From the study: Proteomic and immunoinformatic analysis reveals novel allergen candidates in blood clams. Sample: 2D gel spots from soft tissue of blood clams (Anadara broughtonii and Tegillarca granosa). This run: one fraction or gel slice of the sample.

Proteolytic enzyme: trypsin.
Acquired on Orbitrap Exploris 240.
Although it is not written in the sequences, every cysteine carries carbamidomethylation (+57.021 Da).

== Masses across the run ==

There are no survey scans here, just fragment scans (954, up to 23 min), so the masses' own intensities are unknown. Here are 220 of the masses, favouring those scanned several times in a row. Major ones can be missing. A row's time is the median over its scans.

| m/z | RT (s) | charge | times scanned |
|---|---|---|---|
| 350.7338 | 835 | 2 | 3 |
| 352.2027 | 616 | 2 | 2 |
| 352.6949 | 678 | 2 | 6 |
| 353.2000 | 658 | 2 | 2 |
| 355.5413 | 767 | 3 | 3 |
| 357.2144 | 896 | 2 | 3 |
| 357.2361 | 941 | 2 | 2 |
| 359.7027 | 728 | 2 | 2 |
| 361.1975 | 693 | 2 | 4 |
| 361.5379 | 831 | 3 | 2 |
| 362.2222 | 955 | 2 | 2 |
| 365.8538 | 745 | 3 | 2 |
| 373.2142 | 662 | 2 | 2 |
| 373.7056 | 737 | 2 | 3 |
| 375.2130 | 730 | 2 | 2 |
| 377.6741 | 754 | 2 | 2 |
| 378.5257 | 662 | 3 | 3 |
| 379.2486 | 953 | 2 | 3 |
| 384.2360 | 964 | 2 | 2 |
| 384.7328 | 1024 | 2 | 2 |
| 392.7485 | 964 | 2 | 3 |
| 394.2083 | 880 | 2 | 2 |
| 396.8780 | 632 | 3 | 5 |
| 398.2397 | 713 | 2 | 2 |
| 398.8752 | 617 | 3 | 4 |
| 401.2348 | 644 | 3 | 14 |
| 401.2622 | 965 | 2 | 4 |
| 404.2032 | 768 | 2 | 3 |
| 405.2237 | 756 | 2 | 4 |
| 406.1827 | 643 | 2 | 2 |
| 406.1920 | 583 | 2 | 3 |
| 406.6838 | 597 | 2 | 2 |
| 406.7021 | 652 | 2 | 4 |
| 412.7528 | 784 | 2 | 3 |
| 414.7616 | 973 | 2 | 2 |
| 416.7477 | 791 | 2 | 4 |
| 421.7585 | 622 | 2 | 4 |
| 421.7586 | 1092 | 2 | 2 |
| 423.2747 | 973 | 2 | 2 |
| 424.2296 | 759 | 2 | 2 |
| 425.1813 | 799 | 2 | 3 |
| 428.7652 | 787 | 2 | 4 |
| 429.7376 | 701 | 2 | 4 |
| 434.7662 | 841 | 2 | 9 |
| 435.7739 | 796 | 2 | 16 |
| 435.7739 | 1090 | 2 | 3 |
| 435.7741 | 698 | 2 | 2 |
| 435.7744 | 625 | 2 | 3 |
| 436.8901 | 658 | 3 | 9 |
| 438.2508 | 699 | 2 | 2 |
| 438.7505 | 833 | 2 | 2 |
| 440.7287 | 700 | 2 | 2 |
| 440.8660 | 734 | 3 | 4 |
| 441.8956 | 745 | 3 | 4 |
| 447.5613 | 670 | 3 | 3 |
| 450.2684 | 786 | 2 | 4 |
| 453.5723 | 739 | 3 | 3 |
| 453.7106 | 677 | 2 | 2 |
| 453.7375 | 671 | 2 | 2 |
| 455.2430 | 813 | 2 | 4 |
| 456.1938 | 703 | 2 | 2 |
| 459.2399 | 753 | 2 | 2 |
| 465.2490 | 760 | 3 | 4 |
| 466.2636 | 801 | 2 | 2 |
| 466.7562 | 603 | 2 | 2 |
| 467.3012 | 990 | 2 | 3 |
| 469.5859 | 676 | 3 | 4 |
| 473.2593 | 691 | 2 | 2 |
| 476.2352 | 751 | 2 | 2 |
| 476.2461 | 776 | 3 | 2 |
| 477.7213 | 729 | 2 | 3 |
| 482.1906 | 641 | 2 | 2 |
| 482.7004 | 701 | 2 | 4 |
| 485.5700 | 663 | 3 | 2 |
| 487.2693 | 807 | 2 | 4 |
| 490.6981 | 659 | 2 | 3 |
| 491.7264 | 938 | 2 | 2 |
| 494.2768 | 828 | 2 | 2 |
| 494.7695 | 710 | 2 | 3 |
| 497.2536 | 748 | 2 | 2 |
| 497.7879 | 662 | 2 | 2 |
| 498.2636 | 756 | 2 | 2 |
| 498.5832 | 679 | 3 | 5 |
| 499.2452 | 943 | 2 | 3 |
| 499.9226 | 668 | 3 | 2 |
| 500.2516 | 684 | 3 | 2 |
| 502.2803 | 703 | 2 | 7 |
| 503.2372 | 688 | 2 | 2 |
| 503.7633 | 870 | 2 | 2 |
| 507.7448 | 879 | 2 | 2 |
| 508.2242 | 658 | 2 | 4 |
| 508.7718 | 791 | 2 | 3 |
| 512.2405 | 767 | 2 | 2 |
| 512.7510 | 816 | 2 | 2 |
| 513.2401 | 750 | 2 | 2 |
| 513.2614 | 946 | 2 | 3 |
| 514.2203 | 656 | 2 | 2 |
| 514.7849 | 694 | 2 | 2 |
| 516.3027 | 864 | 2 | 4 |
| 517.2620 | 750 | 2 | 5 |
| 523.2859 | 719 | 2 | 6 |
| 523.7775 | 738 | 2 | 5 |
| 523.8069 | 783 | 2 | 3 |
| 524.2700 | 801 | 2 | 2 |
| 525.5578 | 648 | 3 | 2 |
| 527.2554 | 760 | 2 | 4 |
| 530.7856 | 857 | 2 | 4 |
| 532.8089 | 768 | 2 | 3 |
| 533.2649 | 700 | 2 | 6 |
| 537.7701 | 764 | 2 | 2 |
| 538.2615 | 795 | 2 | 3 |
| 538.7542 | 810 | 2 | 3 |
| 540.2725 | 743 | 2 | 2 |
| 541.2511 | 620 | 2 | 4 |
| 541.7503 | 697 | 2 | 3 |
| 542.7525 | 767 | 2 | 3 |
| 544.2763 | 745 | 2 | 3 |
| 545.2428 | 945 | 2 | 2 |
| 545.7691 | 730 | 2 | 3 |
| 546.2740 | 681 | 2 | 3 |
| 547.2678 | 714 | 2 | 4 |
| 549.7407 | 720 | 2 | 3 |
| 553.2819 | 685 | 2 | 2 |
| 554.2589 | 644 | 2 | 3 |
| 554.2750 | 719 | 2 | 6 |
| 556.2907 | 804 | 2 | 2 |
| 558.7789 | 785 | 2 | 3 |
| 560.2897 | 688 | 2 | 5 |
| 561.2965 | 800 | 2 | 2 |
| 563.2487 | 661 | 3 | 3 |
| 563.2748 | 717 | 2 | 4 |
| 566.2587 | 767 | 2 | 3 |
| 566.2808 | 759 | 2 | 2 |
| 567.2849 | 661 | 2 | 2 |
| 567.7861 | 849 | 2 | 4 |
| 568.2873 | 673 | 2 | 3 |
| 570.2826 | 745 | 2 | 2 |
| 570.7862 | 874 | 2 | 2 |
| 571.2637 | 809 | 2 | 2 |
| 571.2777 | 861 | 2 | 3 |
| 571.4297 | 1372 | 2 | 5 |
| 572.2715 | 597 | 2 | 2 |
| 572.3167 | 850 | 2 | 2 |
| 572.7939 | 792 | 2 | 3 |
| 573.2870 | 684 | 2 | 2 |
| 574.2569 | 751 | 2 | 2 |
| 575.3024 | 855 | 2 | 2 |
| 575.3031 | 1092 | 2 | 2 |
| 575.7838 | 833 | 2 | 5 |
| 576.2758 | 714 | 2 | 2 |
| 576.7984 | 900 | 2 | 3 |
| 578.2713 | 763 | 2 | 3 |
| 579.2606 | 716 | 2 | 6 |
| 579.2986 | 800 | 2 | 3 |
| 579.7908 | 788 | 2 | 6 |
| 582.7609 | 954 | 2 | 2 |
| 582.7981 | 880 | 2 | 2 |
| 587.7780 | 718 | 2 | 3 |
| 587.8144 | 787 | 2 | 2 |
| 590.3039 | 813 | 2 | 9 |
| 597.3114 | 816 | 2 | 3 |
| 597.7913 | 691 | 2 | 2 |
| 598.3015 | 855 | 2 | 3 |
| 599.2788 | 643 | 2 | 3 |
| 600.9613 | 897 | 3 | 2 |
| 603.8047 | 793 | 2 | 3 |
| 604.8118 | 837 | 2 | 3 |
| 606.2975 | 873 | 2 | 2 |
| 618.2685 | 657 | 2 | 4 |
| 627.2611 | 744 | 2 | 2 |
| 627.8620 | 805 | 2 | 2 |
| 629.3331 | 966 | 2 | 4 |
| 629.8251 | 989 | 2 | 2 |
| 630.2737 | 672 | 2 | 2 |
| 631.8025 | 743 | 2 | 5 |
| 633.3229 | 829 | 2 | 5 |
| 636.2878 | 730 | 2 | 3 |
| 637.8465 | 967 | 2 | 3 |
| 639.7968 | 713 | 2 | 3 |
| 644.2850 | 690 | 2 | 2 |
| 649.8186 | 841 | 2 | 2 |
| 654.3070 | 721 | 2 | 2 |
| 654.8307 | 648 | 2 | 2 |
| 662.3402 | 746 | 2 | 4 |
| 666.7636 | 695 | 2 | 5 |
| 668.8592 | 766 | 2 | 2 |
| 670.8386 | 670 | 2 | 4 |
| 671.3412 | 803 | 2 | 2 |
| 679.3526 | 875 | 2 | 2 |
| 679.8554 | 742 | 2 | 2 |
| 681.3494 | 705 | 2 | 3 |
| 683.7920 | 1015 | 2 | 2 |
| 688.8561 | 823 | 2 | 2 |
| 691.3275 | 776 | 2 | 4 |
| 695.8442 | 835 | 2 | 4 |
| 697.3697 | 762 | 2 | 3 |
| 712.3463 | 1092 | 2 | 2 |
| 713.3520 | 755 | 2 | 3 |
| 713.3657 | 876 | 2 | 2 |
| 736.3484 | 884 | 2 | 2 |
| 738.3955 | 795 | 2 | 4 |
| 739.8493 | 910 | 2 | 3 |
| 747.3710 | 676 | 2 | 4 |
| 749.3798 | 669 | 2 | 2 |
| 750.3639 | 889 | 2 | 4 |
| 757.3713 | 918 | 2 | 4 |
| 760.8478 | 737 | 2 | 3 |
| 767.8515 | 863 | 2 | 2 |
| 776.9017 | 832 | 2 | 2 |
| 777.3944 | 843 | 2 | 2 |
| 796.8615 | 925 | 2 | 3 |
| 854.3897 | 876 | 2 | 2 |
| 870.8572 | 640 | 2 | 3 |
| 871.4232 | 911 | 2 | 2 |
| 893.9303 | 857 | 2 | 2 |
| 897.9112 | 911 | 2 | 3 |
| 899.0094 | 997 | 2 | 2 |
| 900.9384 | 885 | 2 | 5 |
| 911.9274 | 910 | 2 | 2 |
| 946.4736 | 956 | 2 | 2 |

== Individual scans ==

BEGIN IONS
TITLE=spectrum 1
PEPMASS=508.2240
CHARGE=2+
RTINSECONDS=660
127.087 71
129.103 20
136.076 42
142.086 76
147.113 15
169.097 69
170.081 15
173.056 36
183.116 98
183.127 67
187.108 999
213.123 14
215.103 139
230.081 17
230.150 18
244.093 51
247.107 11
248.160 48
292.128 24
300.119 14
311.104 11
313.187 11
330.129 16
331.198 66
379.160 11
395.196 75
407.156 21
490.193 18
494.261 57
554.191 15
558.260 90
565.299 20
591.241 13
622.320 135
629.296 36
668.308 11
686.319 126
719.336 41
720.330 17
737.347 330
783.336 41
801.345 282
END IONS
Labelled peaks:
147.113: y1 +K
248.160: y2 +T
395.196: y3 +M(ox)
558.260: y4 +Y
629.296: y5 +A
686.319: y6 +G
801.345: y7 +D
215.103: b2 +DV
330.129: b3 +D
129.103: y1-H2O
230.150: y2-H2O
331.198: y3-CH4SO
494.261: y4-CH4SO
565.299: y5-CH4SO
622.320: y6-CH4SO
668.308: y6-H2O
737.347: y7-CH4SO
783.336: y7-H2O
187.108: a2
173.056: internal-DG
244.093: internal-DGA
292.128: internal-GAY
311.104: internal-YM(ox)
407.156: internal-DGAY
136.076: Imm-Y
What it could be: {"DVDGAYM(ox)TK": "high, 99%"}

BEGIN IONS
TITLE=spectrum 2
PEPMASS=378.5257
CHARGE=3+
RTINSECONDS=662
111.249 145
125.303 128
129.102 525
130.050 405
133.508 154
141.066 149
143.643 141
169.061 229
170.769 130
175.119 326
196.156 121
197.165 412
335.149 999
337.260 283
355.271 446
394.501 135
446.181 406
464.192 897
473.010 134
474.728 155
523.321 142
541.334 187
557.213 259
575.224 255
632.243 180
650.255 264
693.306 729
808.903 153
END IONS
Labelled peaks:
175.119: y1 +R
335.149: y2 +C
464.192: y3 +E
650.255: y5 +GE
355.271: b3 +KLL
541.334: b5 +EG
446.181: y3-H2O
575.224: y4-H2O
632.243: y5-H2O
337.260: b3-H2O
523.321: b5-H2O
What it could be: {"KLLEGEECR": "high, 99%"}

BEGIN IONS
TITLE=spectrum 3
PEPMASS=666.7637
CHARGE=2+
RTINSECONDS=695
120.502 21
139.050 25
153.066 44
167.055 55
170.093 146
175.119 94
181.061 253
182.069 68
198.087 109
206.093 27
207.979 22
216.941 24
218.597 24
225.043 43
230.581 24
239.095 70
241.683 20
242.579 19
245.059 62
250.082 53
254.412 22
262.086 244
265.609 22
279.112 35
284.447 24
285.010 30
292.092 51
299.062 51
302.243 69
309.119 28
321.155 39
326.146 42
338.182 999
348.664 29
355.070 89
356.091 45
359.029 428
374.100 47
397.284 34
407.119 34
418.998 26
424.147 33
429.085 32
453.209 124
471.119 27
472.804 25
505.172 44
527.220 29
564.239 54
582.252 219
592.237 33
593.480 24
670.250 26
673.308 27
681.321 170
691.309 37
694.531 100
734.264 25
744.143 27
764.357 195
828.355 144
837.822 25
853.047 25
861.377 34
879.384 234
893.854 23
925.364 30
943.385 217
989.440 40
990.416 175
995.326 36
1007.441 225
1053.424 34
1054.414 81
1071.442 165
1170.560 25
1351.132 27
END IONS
Labelled peaks:
175.119: y1 +R
338.182: y2 +Y
453.209: y3 +D
582.252: y4 +E
681.321: y5 +V
828.355: y6 +M(ox)
943.385: y7 +D
1071.442: y8 +Q
262.086: b2 +NM(ox)
505.172: b4 +QD
321.155: y2-NH3
564.239: y4-H2O
764.357: y6-CH4SO
879.384: y7-CH4SO
925.364: y7-H2O
1007.441: y8-CH4SO
1053.424: y8-H2O
1054.414: y8-NH3
527.220: y8-H2O 2+
198.087: b2-CH4SO
245.059: b2-NH3
326.146: b3-CH4SO
What it could be: {"NM(ox)QDM(ox)VEDYR": "high, 99%"}

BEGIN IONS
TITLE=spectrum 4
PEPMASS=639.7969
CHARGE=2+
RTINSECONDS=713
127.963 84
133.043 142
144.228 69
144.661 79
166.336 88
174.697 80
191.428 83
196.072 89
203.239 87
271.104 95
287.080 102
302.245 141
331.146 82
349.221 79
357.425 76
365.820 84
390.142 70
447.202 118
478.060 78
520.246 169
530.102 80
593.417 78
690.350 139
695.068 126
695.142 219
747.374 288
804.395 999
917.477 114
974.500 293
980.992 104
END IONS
Labelled peaks:
520.246: y6
690.350: y8 +GI
747.374: y9 +G
804.395: y10 +G
917.477: y11 +I
974.500: y12 +G
287.080: b3-H2O
133.043: Imm-C(cam)
What it could be: {"GSCGIGGGIGGGSSR": "fairly high, 90%"}

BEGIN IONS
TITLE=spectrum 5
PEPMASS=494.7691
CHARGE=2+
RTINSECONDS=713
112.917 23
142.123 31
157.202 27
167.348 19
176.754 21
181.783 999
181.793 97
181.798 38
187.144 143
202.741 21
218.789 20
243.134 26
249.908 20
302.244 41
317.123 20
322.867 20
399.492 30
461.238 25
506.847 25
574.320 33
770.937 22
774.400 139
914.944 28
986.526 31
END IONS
Labelled peaks:
461.238: y4
574.320: y5 +I
774.400: y7 +AE
187.144: a2
What it could be: {"LTAEIENAK": "fairly high, 90%"}

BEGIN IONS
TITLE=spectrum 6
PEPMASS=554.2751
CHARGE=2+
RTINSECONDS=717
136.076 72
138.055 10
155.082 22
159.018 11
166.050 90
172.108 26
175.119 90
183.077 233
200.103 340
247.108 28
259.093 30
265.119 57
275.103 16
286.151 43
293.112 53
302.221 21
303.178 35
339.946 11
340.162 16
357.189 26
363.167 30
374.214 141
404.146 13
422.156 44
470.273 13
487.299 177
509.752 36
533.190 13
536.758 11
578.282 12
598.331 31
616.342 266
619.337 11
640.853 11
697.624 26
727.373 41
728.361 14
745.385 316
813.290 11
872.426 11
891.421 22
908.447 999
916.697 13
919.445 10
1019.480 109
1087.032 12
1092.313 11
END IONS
Labelled peaks:
175.119: y1 +R
303.178: y2 +Q
374.214: y3 +A
487.299: y4 +I
616.342: y5 +E
745.385: y6 +E
908.447: y7 +Y
200.103: b2 +AQ
363.167: b3 +Y
286.151: y2-NH3
357.189: y3-NH3
470.273: y4-NH3
598.331: y5-H2O
727.373: y6-H2O
728.361: y6-NH3
891.421: y7-NH3
1019.480: y8-NH3
509.752: y8-H2O 2+
183.077: b2-NH3
172.108: a2
259.093: internal-EE
265.119: internal-YE-CO
275.103: internal-YE-H2O
293.112: internal-YE
404.146: internal-YEE-H2O
422.156: internal-YEE
136.076: Imm-Y
What it could be: {"AQYEEIAQR": "high, 99%"}

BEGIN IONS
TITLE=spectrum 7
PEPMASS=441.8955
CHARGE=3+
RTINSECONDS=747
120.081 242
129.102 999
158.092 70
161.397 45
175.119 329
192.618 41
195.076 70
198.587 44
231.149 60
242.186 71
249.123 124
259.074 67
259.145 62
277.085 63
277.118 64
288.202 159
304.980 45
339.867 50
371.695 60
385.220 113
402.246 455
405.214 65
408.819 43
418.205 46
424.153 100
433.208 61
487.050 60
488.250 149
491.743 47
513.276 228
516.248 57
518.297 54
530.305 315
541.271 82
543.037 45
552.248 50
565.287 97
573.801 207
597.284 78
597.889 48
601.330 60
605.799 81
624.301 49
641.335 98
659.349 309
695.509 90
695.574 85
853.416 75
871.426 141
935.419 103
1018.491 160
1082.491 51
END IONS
Labelled peaks:
175.119: y1 +R
288.202: y2 +L
402.246: y3 +N
530.305: y4 +Q
659.349: y5 +E
935.419: y7 +EM(ox)
1082.491: y8 +F
605.799: y9 2+ +K
242.186: b2 +IK
518.297: b4 +FE
158.092: y1-NH3
385.220: y3-NH3
513.276: y4-NH3
641.335: y5-H2O
871.426: y7-CH4SO
1018.491: y8-CH4SO
573.801: y9-CH4SO 2+
597.284: y9-NH3 2+
601.330: b5-CH4SO
249.123: internal-FE-CO
259.074: internal-EM(ox)-H2O
277.085: internal-EM(ox)
277.118: internal-FE
405.214: internal-KFE
424.153: internal-FEM(ox)
552.248: internal-KFEM(ox)
120.081: Imm-F
What it could be: {"IKFEM(ox)EQNLR": "high, 99%"}

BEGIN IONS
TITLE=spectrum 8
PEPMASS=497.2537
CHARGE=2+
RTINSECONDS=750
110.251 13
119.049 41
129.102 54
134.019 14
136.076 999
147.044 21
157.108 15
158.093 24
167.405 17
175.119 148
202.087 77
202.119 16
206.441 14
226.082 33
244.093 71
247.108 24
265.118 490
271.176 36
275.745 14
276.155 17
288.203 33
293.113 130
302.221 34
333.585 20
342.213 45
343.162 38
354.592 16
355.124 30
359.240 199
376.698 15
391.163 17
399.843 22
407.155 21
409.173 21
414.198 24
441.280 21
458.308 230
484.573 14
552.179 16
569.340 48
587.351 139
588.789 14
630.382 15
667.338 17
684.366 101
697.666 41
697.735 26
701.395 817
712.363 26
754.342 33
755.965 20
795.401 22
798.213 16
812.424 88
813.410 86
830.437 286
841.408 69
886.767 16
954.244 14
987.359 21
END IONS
Labelled peaks:
175.119: y1 +R
288.203: y2 +L
359.240: y3 +A
458.308: y4 +V
587.351: y5 +E
701.395: y6 +N
830.437: y7 +E
293.113: b2 +YE
407.155: b3 +N
157.108: y1-H2O
158.093: y1-NH3
271.176: y2-NH3
342.213: y3-NH3
441.280: y4-NH3
569.340: y5-H2O
684.366: y6-NH3
812.424: y7-H2O
813.410: y7-NH3
265.118: a2
226.082: internal-EN-H2O
244.093: internal-EN
343.162: internal-NEV
414.198: internal-NEVA
136.076: Imm-Y
What it could be: {"YENEVALR": "high, 99%"}

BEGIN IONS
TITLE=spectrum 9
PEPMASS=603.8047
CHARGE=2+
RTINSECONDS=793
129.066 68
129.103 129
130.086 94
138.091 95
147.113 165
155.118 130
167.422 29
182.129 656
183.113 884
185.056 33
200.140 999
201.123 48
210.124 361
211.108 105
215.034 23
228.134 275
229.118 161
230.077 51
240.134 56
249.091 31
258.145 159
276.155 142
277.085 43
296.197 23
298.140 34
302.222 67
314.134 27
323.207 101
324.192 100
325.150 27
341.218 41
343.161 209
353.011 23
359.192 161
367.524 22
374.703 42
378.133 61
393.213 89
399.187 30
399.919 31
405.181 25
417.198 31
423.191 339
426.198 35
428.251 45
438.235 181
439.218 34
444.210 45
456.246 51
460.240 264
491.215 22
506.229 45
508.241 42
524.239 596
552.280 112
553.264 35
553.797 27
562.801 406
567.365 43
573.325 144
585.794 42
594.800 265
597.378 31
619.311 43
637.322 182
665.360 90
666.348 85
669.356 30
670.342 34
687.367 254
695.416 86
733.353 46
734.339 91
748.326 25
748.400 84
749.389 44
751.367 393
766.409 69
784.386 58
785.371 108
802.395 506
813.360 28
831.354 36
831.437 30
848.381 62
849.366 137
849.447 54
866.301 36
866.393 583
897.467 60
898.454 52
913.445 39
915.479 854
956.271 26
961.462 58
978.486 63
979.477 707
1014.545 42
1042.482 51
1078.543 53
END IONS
Labelled peaks:
147.113: y1 +K
276.155: y2 +E
423.191: y3 +M(ox)
524.239: y4 +T
637.322: y5 +L
751.367: y6 +N
866.393: y7 +D
979.477: y8 +L
1078.543: y9 +V
228.134: b2 +QV
341.218: b3 +L
456.246: b4 +D
129.103: y1-H2O
130.086: y1-NH3
258.145: y2-H2O
359.192: y3-CH4SO
405.181: y3-H2O
460.240: y4-CH4SO
506.229: y4-H2O
573.325: y5-CH4SO
619.311: y5-H2O
687.367: y6-CH4SO
733.353: y6-H2O
734.339: y6-NH3
802.395: y7-CH4SO
848.381: y7-H2O
849.366: y7-NH3
915.479: y8-CH4SO
961.462: y8-H2O
1014.545: y9-CH4SO
210.124: b2-H2O
211.108: b2-NH3
323.207: b3-H2O
324.192: b3-NH3
438.235: b4-H2O
439.218: b4-NH3
552.280: b5-H2O
553.264: b5-NH3
665.360: b6-H2O
666.348: b6-NH3
766.409: b7-H2O
913.445: b8-H2O
1042.482: b9-H2O
200.140: a2
428.251: a4
594.800: parent-H2O 2+
201.123: internal-LD-CO
229.118: internal-LD
230.077: internal-DN
249.091: internal-TM(ox)
277.085: internal-M(ox)E
343.161: internal-LDN
378.133: internal-TM(ox)E
444.210: internal-DNLT
491.215: internal-LTM(ox)E
What it could be: {"QVLDNLTM(ox)EK": "high, 99%"}

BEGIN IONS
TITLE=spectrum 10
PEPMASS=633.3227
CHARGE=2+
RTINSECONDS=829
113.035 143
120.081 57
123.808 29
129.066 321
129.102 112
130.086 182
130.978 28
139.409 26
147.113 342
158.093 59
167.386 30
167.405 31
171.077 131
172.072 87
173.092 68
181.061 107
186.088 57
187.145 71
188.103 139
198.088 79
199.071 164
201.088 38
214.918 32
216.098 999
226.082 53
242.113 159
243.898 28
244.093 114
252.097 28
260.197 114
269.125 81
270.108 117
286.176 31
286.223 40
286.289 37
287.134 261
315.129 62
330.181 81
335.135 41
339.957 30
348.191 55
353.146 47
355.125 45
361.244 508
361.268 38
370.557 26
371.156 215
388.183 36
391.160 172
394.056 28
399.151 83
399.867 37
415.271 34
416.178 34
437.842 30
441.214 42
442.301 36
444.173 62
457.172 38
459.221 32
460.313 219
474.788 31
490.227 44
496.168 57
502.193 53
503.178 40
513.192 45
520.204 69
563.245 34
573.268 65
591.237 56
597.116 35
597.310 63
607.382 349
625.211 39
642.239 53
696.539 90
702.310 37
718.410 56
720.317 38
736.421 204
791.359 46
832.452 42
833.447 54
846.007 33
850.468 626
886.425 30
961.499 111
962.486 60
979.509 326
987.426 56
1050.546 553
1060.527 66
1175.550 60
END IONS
Labelled peaks:
147.113: y1 +K
260.197: y2 +I
361.244: y3 +T
460.313: y4 +V
607.382: y5 +F
736.421: y6 +E
850.468: y7 +N
979.509: y8 +E
1050.546: y9 +A
216.098: b2 +TN
287.134: b3 +A
416.178: b4 +E
129.102: y1-H2O
130.086: y1-NH3
442.301: y4-H2O
718.410: y6-H2O
832.452: y7-H2O
833.447: y7-NH3
961.499: y8-H2O
962.486: y8-NH3
198.088: b2-H2O
199.071: b2-NH3
269.125: b3-H2O
270.108: b3-NH3
399.151: b4-NH3
513.192: b5-NH3
642.239: b6-NH3
188.103: a2
388.183: a4
158.093: internal-NA-CO
173.092: internal-AE-CO
186.088: internal-NA
201.088: internal-AE
226.082: internal-EN-H2O
244.093: internal-EN
315.129: internal-NAE
330.181: internal-FVT-H2O
348.191: internal-FVT
391.160: internal-NEF
444.173: internal-AENE
490.227: internal-NEFV
520.204: internal-ENEF
120.081: Imm-F
What it could be: {"TNAENEFVTIK": "high, 99%"}

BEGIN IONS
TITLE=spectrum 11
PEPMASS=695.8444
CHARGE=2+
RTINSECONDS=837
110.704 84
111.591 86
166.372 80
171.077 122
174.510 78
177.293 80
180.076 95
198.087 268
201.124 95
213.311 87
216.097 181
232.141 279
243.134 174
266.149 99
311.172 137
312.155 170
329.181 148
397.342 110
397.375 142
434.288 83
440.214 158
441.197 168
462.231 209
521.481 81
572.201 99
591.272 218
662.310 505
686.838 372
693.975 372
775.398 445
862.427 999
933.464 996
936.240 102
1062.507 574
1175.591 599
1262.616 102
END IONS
Labelled peaks:
232.141: y2 +GR
462.231: y4 +TE
591.272: y5 +E
662.310: y6 +A
775.398: y7 +L
862.427: y8 +S
933.464: y9 +A
1062.507: y10 +E
1175.591: y11 +L
1262.616: y12 +S
216.097: b2 +QS
329.181: b3 +L
198.087: b2-H2O
311.172: b3-H2O
312.155: b3-NH3
440.214: b4-H2O
441.197: b4-NH3
686.838: parent-H2O 2+
201.124: internal-SL
243.134: internal-LE
What it could be: {"QSLEASLAETEGR": "high, 99%"}

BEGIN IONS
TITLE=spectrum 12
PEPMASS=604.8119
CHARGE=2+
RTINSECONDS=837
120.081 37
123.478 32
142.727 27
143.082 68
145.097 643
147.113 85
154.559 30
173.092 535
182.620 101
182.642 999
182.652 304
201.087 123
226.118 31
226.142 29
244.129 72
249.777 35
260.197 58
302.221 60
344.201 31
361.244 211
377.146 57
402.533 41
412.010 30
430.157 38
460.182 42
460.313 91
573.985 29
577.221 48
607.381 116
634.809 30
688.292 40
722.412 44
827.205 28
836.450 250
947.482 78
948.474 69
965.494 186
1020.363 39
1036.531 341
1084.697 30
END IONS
Labelled peaks:
147.113: y1 +K
260.197: y2 +L
361.244: y3 +T
460.313: y4 +V
607.381: y5 +F
722.412: y6 +D
836.450: y7 +N
965.494: y8 +E
1036.531: y9 +A
173.092: b2 +TA
244.129: b3 +A
947.482: y8-H2O
948.474: y8-NH3
226.118: b3-H2O
145.097: a2
143.082: internal-AA
201.087: internal-AE
377.146: internal-NDF
430.157: internal-AEND
120.081: Imm-F
What it could be: {"TAAENDFVTLK": "high, 99%"}

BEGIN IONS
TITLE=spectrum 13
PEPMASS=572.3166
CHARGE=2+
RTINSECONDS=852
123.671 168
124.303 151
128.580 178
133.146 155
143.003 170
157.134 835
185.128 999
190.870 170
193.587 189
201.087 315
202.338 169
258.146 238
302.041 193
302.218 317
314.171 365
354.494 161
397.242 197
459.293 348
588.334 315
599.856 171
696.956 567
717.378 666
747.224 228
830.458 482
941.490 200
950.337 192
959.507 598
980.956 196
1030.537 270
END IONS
Labelled peaks:
459.293: y4
588.334: y5 +E
717.378: y6 +E
830.458: y7 +L
959.507: y8 +E
1030.537: y9 +A
185.128: b2 +LA
314.171: b3 +E
258.146: y2-NH3
941.490: y8-H2O
157.134: a2
201.087: internal-AE
What it could be: {"LAELEEALQK": "high, 99%"}

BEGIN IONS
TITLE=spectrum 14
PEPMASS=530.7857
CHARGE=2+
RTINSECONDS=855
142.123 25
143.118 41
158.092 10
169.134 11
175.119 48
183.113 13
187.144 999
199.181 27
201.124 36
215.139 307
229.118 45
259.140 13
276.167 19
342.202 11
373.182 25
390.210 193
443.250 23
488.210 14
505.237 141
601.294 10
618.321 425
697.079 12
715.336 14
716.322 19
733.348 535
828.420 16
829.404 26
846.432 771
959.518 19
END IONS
Labelled peaks:
175.119: y1 +R
276.167: y2 +T
390.210: y3 +N
505.237: y4 +D
618.321: y5 +I
733.348: y6 +D
846.432: y7 +L
959.518: y8 +L
215.139: b2 +TL
443.250: b4 +LD
158.092: y1-NH3
259.140: y2-NH3
373.182: y3-NH3
488.210: y4-NH3
601.294: y5-NH3
715.336: y6-H2O
716.322: y6-NH3
828.420: y7-H2O
829.404: y7-NH3
187.144: a2
201.124: internal-LD-CO
229.118: internal-LD
342.202: internal-LLD
What it could be: {"TLLDIDNTR": "high, 99%"}

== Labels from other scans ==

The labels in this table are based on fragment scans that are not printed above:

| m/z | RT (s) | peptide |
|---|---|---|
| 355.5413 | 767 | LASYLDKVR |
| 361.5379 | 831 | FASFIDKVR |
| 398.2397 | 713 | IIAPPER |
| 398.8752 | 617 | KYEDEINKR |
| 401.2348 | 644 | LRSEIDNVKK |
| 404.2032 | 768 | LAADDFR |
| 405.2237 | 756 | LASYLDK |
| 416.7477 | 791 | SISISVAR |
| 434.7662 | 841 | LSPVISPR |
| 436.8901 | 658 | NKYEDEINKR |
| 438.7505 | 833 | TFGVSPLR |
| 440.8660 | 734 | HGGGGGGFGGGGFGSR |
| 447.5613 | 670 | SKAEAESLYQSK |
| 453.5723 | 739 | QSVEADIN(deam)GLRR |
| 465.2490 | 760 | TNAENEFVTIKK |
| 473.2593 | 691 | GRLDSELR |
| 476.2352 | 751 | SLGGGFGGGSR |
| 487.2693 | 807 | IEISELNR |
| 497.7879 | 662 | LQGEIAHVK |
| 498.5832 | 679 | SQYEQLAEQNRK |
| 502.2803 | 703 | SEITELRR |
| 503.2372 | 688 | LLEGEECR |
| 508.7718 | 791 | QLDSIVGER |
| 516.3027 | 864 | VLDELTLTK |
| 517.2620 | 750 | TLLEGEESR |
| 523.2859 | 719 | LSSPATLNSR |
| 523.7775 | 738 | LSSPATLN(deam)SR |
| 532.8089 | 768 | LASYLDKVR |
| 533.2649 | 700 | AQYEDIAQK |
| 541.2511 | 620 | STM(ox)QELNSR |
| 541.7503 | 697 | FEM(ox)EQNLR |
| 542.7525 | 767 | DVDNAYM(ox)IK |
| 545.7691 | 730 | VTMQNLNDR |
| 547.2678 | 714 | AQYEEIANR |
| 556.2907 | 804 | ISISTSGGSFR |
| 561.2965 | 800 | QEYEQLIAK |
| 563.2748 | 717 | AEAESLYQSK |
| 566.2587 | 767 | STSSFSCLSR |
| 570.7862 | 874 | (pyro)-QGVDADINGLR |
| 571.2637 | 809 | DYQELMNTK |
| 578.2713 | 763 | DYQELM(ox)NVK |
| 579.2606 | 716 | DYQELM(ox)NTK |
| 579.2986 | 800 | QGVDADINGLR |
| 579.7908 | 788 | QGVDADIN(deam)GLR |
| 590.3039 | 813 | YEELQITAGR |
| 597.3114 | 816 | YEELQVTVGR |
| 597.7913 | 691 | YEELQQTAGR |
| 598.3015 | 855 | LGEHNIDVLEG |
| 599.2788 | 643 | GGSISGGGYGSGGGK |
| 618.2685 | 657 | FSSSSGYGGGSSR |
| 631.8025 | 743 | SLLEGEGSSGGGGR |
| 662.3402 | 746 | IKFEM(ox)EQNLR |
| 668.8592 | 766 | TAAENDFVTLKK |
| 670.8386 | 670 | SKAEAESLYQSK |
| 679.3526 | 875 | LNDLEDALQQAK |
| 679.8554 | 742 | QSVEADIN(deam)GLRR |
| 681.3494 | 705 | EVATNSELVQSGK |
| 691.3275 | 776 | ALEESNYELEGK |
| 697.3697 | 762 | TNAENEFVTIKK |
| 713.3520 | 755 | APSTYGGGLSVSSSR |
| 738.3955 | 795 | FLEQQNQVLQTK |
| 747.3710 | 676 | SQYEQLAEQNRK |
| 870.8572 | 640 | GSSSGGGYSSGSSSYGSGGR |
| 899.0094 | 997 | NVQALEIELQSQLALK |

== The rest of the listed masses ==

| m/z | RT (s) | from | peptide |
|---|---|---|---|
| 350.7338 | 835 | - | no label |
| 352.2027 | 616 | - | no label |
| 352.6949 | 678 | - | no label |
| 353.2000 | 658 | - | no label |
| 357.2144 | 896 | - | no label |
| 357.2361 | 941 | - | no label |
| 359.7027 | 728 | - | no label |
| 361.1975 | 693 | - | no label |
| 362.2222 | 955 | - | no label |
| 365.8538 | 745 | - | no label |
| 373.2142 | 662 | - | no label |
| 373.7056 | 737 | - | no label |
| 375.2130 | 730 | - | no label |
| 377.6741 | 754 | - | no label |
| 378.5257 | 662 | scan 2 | KLLEGEECR |
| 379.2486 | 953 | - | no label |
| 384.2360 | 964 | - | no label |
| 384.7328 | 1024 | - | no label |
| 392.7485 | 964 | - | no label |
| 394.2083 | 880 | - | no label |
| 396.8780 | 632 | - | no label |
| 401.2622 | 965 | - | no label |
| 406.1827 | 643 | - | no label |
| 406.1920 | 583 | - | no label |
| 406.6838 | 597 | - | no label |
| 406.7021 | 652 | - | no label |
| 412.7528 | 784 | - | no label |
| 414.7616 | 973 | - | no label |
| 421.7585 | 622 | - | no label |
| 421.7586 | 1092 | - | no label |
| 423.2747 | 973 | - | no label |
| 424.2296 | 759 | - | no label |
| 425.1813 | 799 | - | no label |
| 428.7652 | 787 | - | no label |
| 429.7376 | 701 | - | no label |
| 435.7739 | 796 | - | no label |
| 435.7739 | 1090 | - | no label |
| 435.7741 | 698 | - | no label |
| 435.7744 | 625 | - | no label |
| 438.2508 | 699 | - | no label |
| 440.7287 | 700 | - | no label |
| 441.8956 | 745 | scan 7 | IKFEM(ox)EQNLR |
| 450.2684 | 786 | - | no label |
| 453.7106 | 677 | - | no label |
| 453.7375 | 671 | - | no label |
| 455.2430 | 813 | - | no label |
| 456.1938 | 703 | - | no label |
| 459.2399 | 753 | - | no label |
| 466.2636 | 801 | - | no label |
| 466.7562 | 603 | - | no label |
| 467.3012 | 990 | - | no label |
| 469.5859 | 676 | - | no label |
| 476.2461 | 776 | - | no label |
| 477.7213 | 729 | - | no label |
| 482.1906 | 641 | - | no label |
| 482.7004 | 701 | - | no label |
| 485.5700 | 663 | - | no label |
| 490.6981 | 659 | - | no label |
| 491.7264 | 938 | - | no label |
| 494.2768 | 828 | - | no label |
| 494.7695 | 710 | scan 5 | LTAEIENAK |
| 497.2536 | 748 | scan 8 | YENEVALR |
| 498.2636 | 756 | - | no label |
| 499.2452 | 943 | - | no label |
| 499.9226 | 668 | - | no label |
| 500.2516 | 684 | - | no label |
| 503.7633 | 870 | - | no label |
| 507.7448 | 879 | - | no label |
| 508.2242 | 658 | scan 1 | DVDGAYM(ox)TK |
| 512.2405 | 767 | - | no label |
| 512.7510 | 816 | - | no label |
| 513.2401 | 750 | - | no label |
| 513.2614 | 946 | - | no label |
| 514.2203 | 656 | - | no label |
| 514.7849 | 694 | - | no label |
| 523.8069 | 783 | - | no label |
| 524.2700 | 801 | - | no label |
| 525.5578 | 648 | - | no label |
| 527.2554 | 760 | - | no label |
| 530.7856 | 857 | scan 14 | TLLDIDNTR |
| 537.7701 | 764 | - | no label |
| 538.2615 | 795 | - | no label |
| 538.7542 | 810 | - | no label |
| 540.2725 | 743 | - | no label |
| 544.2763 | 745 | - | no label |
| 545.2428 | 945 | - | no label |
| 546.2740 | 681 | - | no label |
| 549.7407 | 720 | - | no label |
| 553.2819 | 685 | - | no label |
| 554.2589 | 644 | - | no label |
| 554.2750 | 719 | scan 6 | AQYEEIAQR |
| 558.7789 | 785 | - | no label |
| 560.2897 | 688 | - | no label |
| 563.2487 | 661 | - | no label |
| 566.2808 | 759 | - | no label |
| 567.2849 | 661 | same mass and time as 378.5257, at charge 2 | KLLEGEECR |
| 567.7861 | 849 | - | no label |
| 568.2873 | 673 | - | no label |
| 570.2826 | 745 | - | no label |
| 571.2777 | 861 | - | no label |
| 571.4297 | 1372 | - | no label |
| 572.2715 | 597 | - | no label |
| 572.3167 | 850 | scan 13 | LAELEEALQK |
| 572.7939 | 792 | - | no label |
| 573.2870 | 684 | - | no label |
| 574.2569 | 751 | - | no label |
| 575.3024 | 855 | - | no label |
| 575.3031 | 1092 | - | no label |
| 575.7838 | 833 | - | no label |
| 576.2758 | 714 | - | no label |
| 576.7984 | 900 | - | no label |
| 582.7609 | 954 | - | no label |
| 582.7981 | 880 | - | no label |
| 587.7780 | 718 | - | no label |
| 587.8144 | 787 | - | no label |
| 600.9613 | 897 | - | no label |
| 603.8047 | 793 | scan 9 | QVLDNLTM(ox)EK |
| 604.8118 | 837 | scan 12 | TAAENDFVTLK |
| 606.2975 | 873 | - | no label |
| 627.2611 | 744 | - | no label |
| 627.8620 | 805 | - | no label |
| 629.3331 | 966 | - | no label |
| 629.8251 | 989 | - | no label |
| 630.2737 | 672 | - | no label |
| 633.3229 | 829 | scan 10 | TNAENEFVTIK |
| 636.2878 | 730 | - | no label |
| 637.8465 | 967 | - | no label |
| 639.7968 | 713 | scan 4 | GSCGIGGGIGGGSSR |
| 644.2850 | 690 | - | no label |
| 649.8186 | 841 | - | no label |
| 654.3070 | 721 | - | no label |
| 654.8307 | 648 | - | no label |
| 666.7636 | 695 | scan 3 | NM(ox)QDM(ox)VEDYR |
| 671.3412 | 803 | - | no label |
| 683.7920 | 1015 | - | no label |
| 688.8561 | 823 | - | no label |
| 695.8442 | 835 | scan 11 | QSLEASLAETEGR |
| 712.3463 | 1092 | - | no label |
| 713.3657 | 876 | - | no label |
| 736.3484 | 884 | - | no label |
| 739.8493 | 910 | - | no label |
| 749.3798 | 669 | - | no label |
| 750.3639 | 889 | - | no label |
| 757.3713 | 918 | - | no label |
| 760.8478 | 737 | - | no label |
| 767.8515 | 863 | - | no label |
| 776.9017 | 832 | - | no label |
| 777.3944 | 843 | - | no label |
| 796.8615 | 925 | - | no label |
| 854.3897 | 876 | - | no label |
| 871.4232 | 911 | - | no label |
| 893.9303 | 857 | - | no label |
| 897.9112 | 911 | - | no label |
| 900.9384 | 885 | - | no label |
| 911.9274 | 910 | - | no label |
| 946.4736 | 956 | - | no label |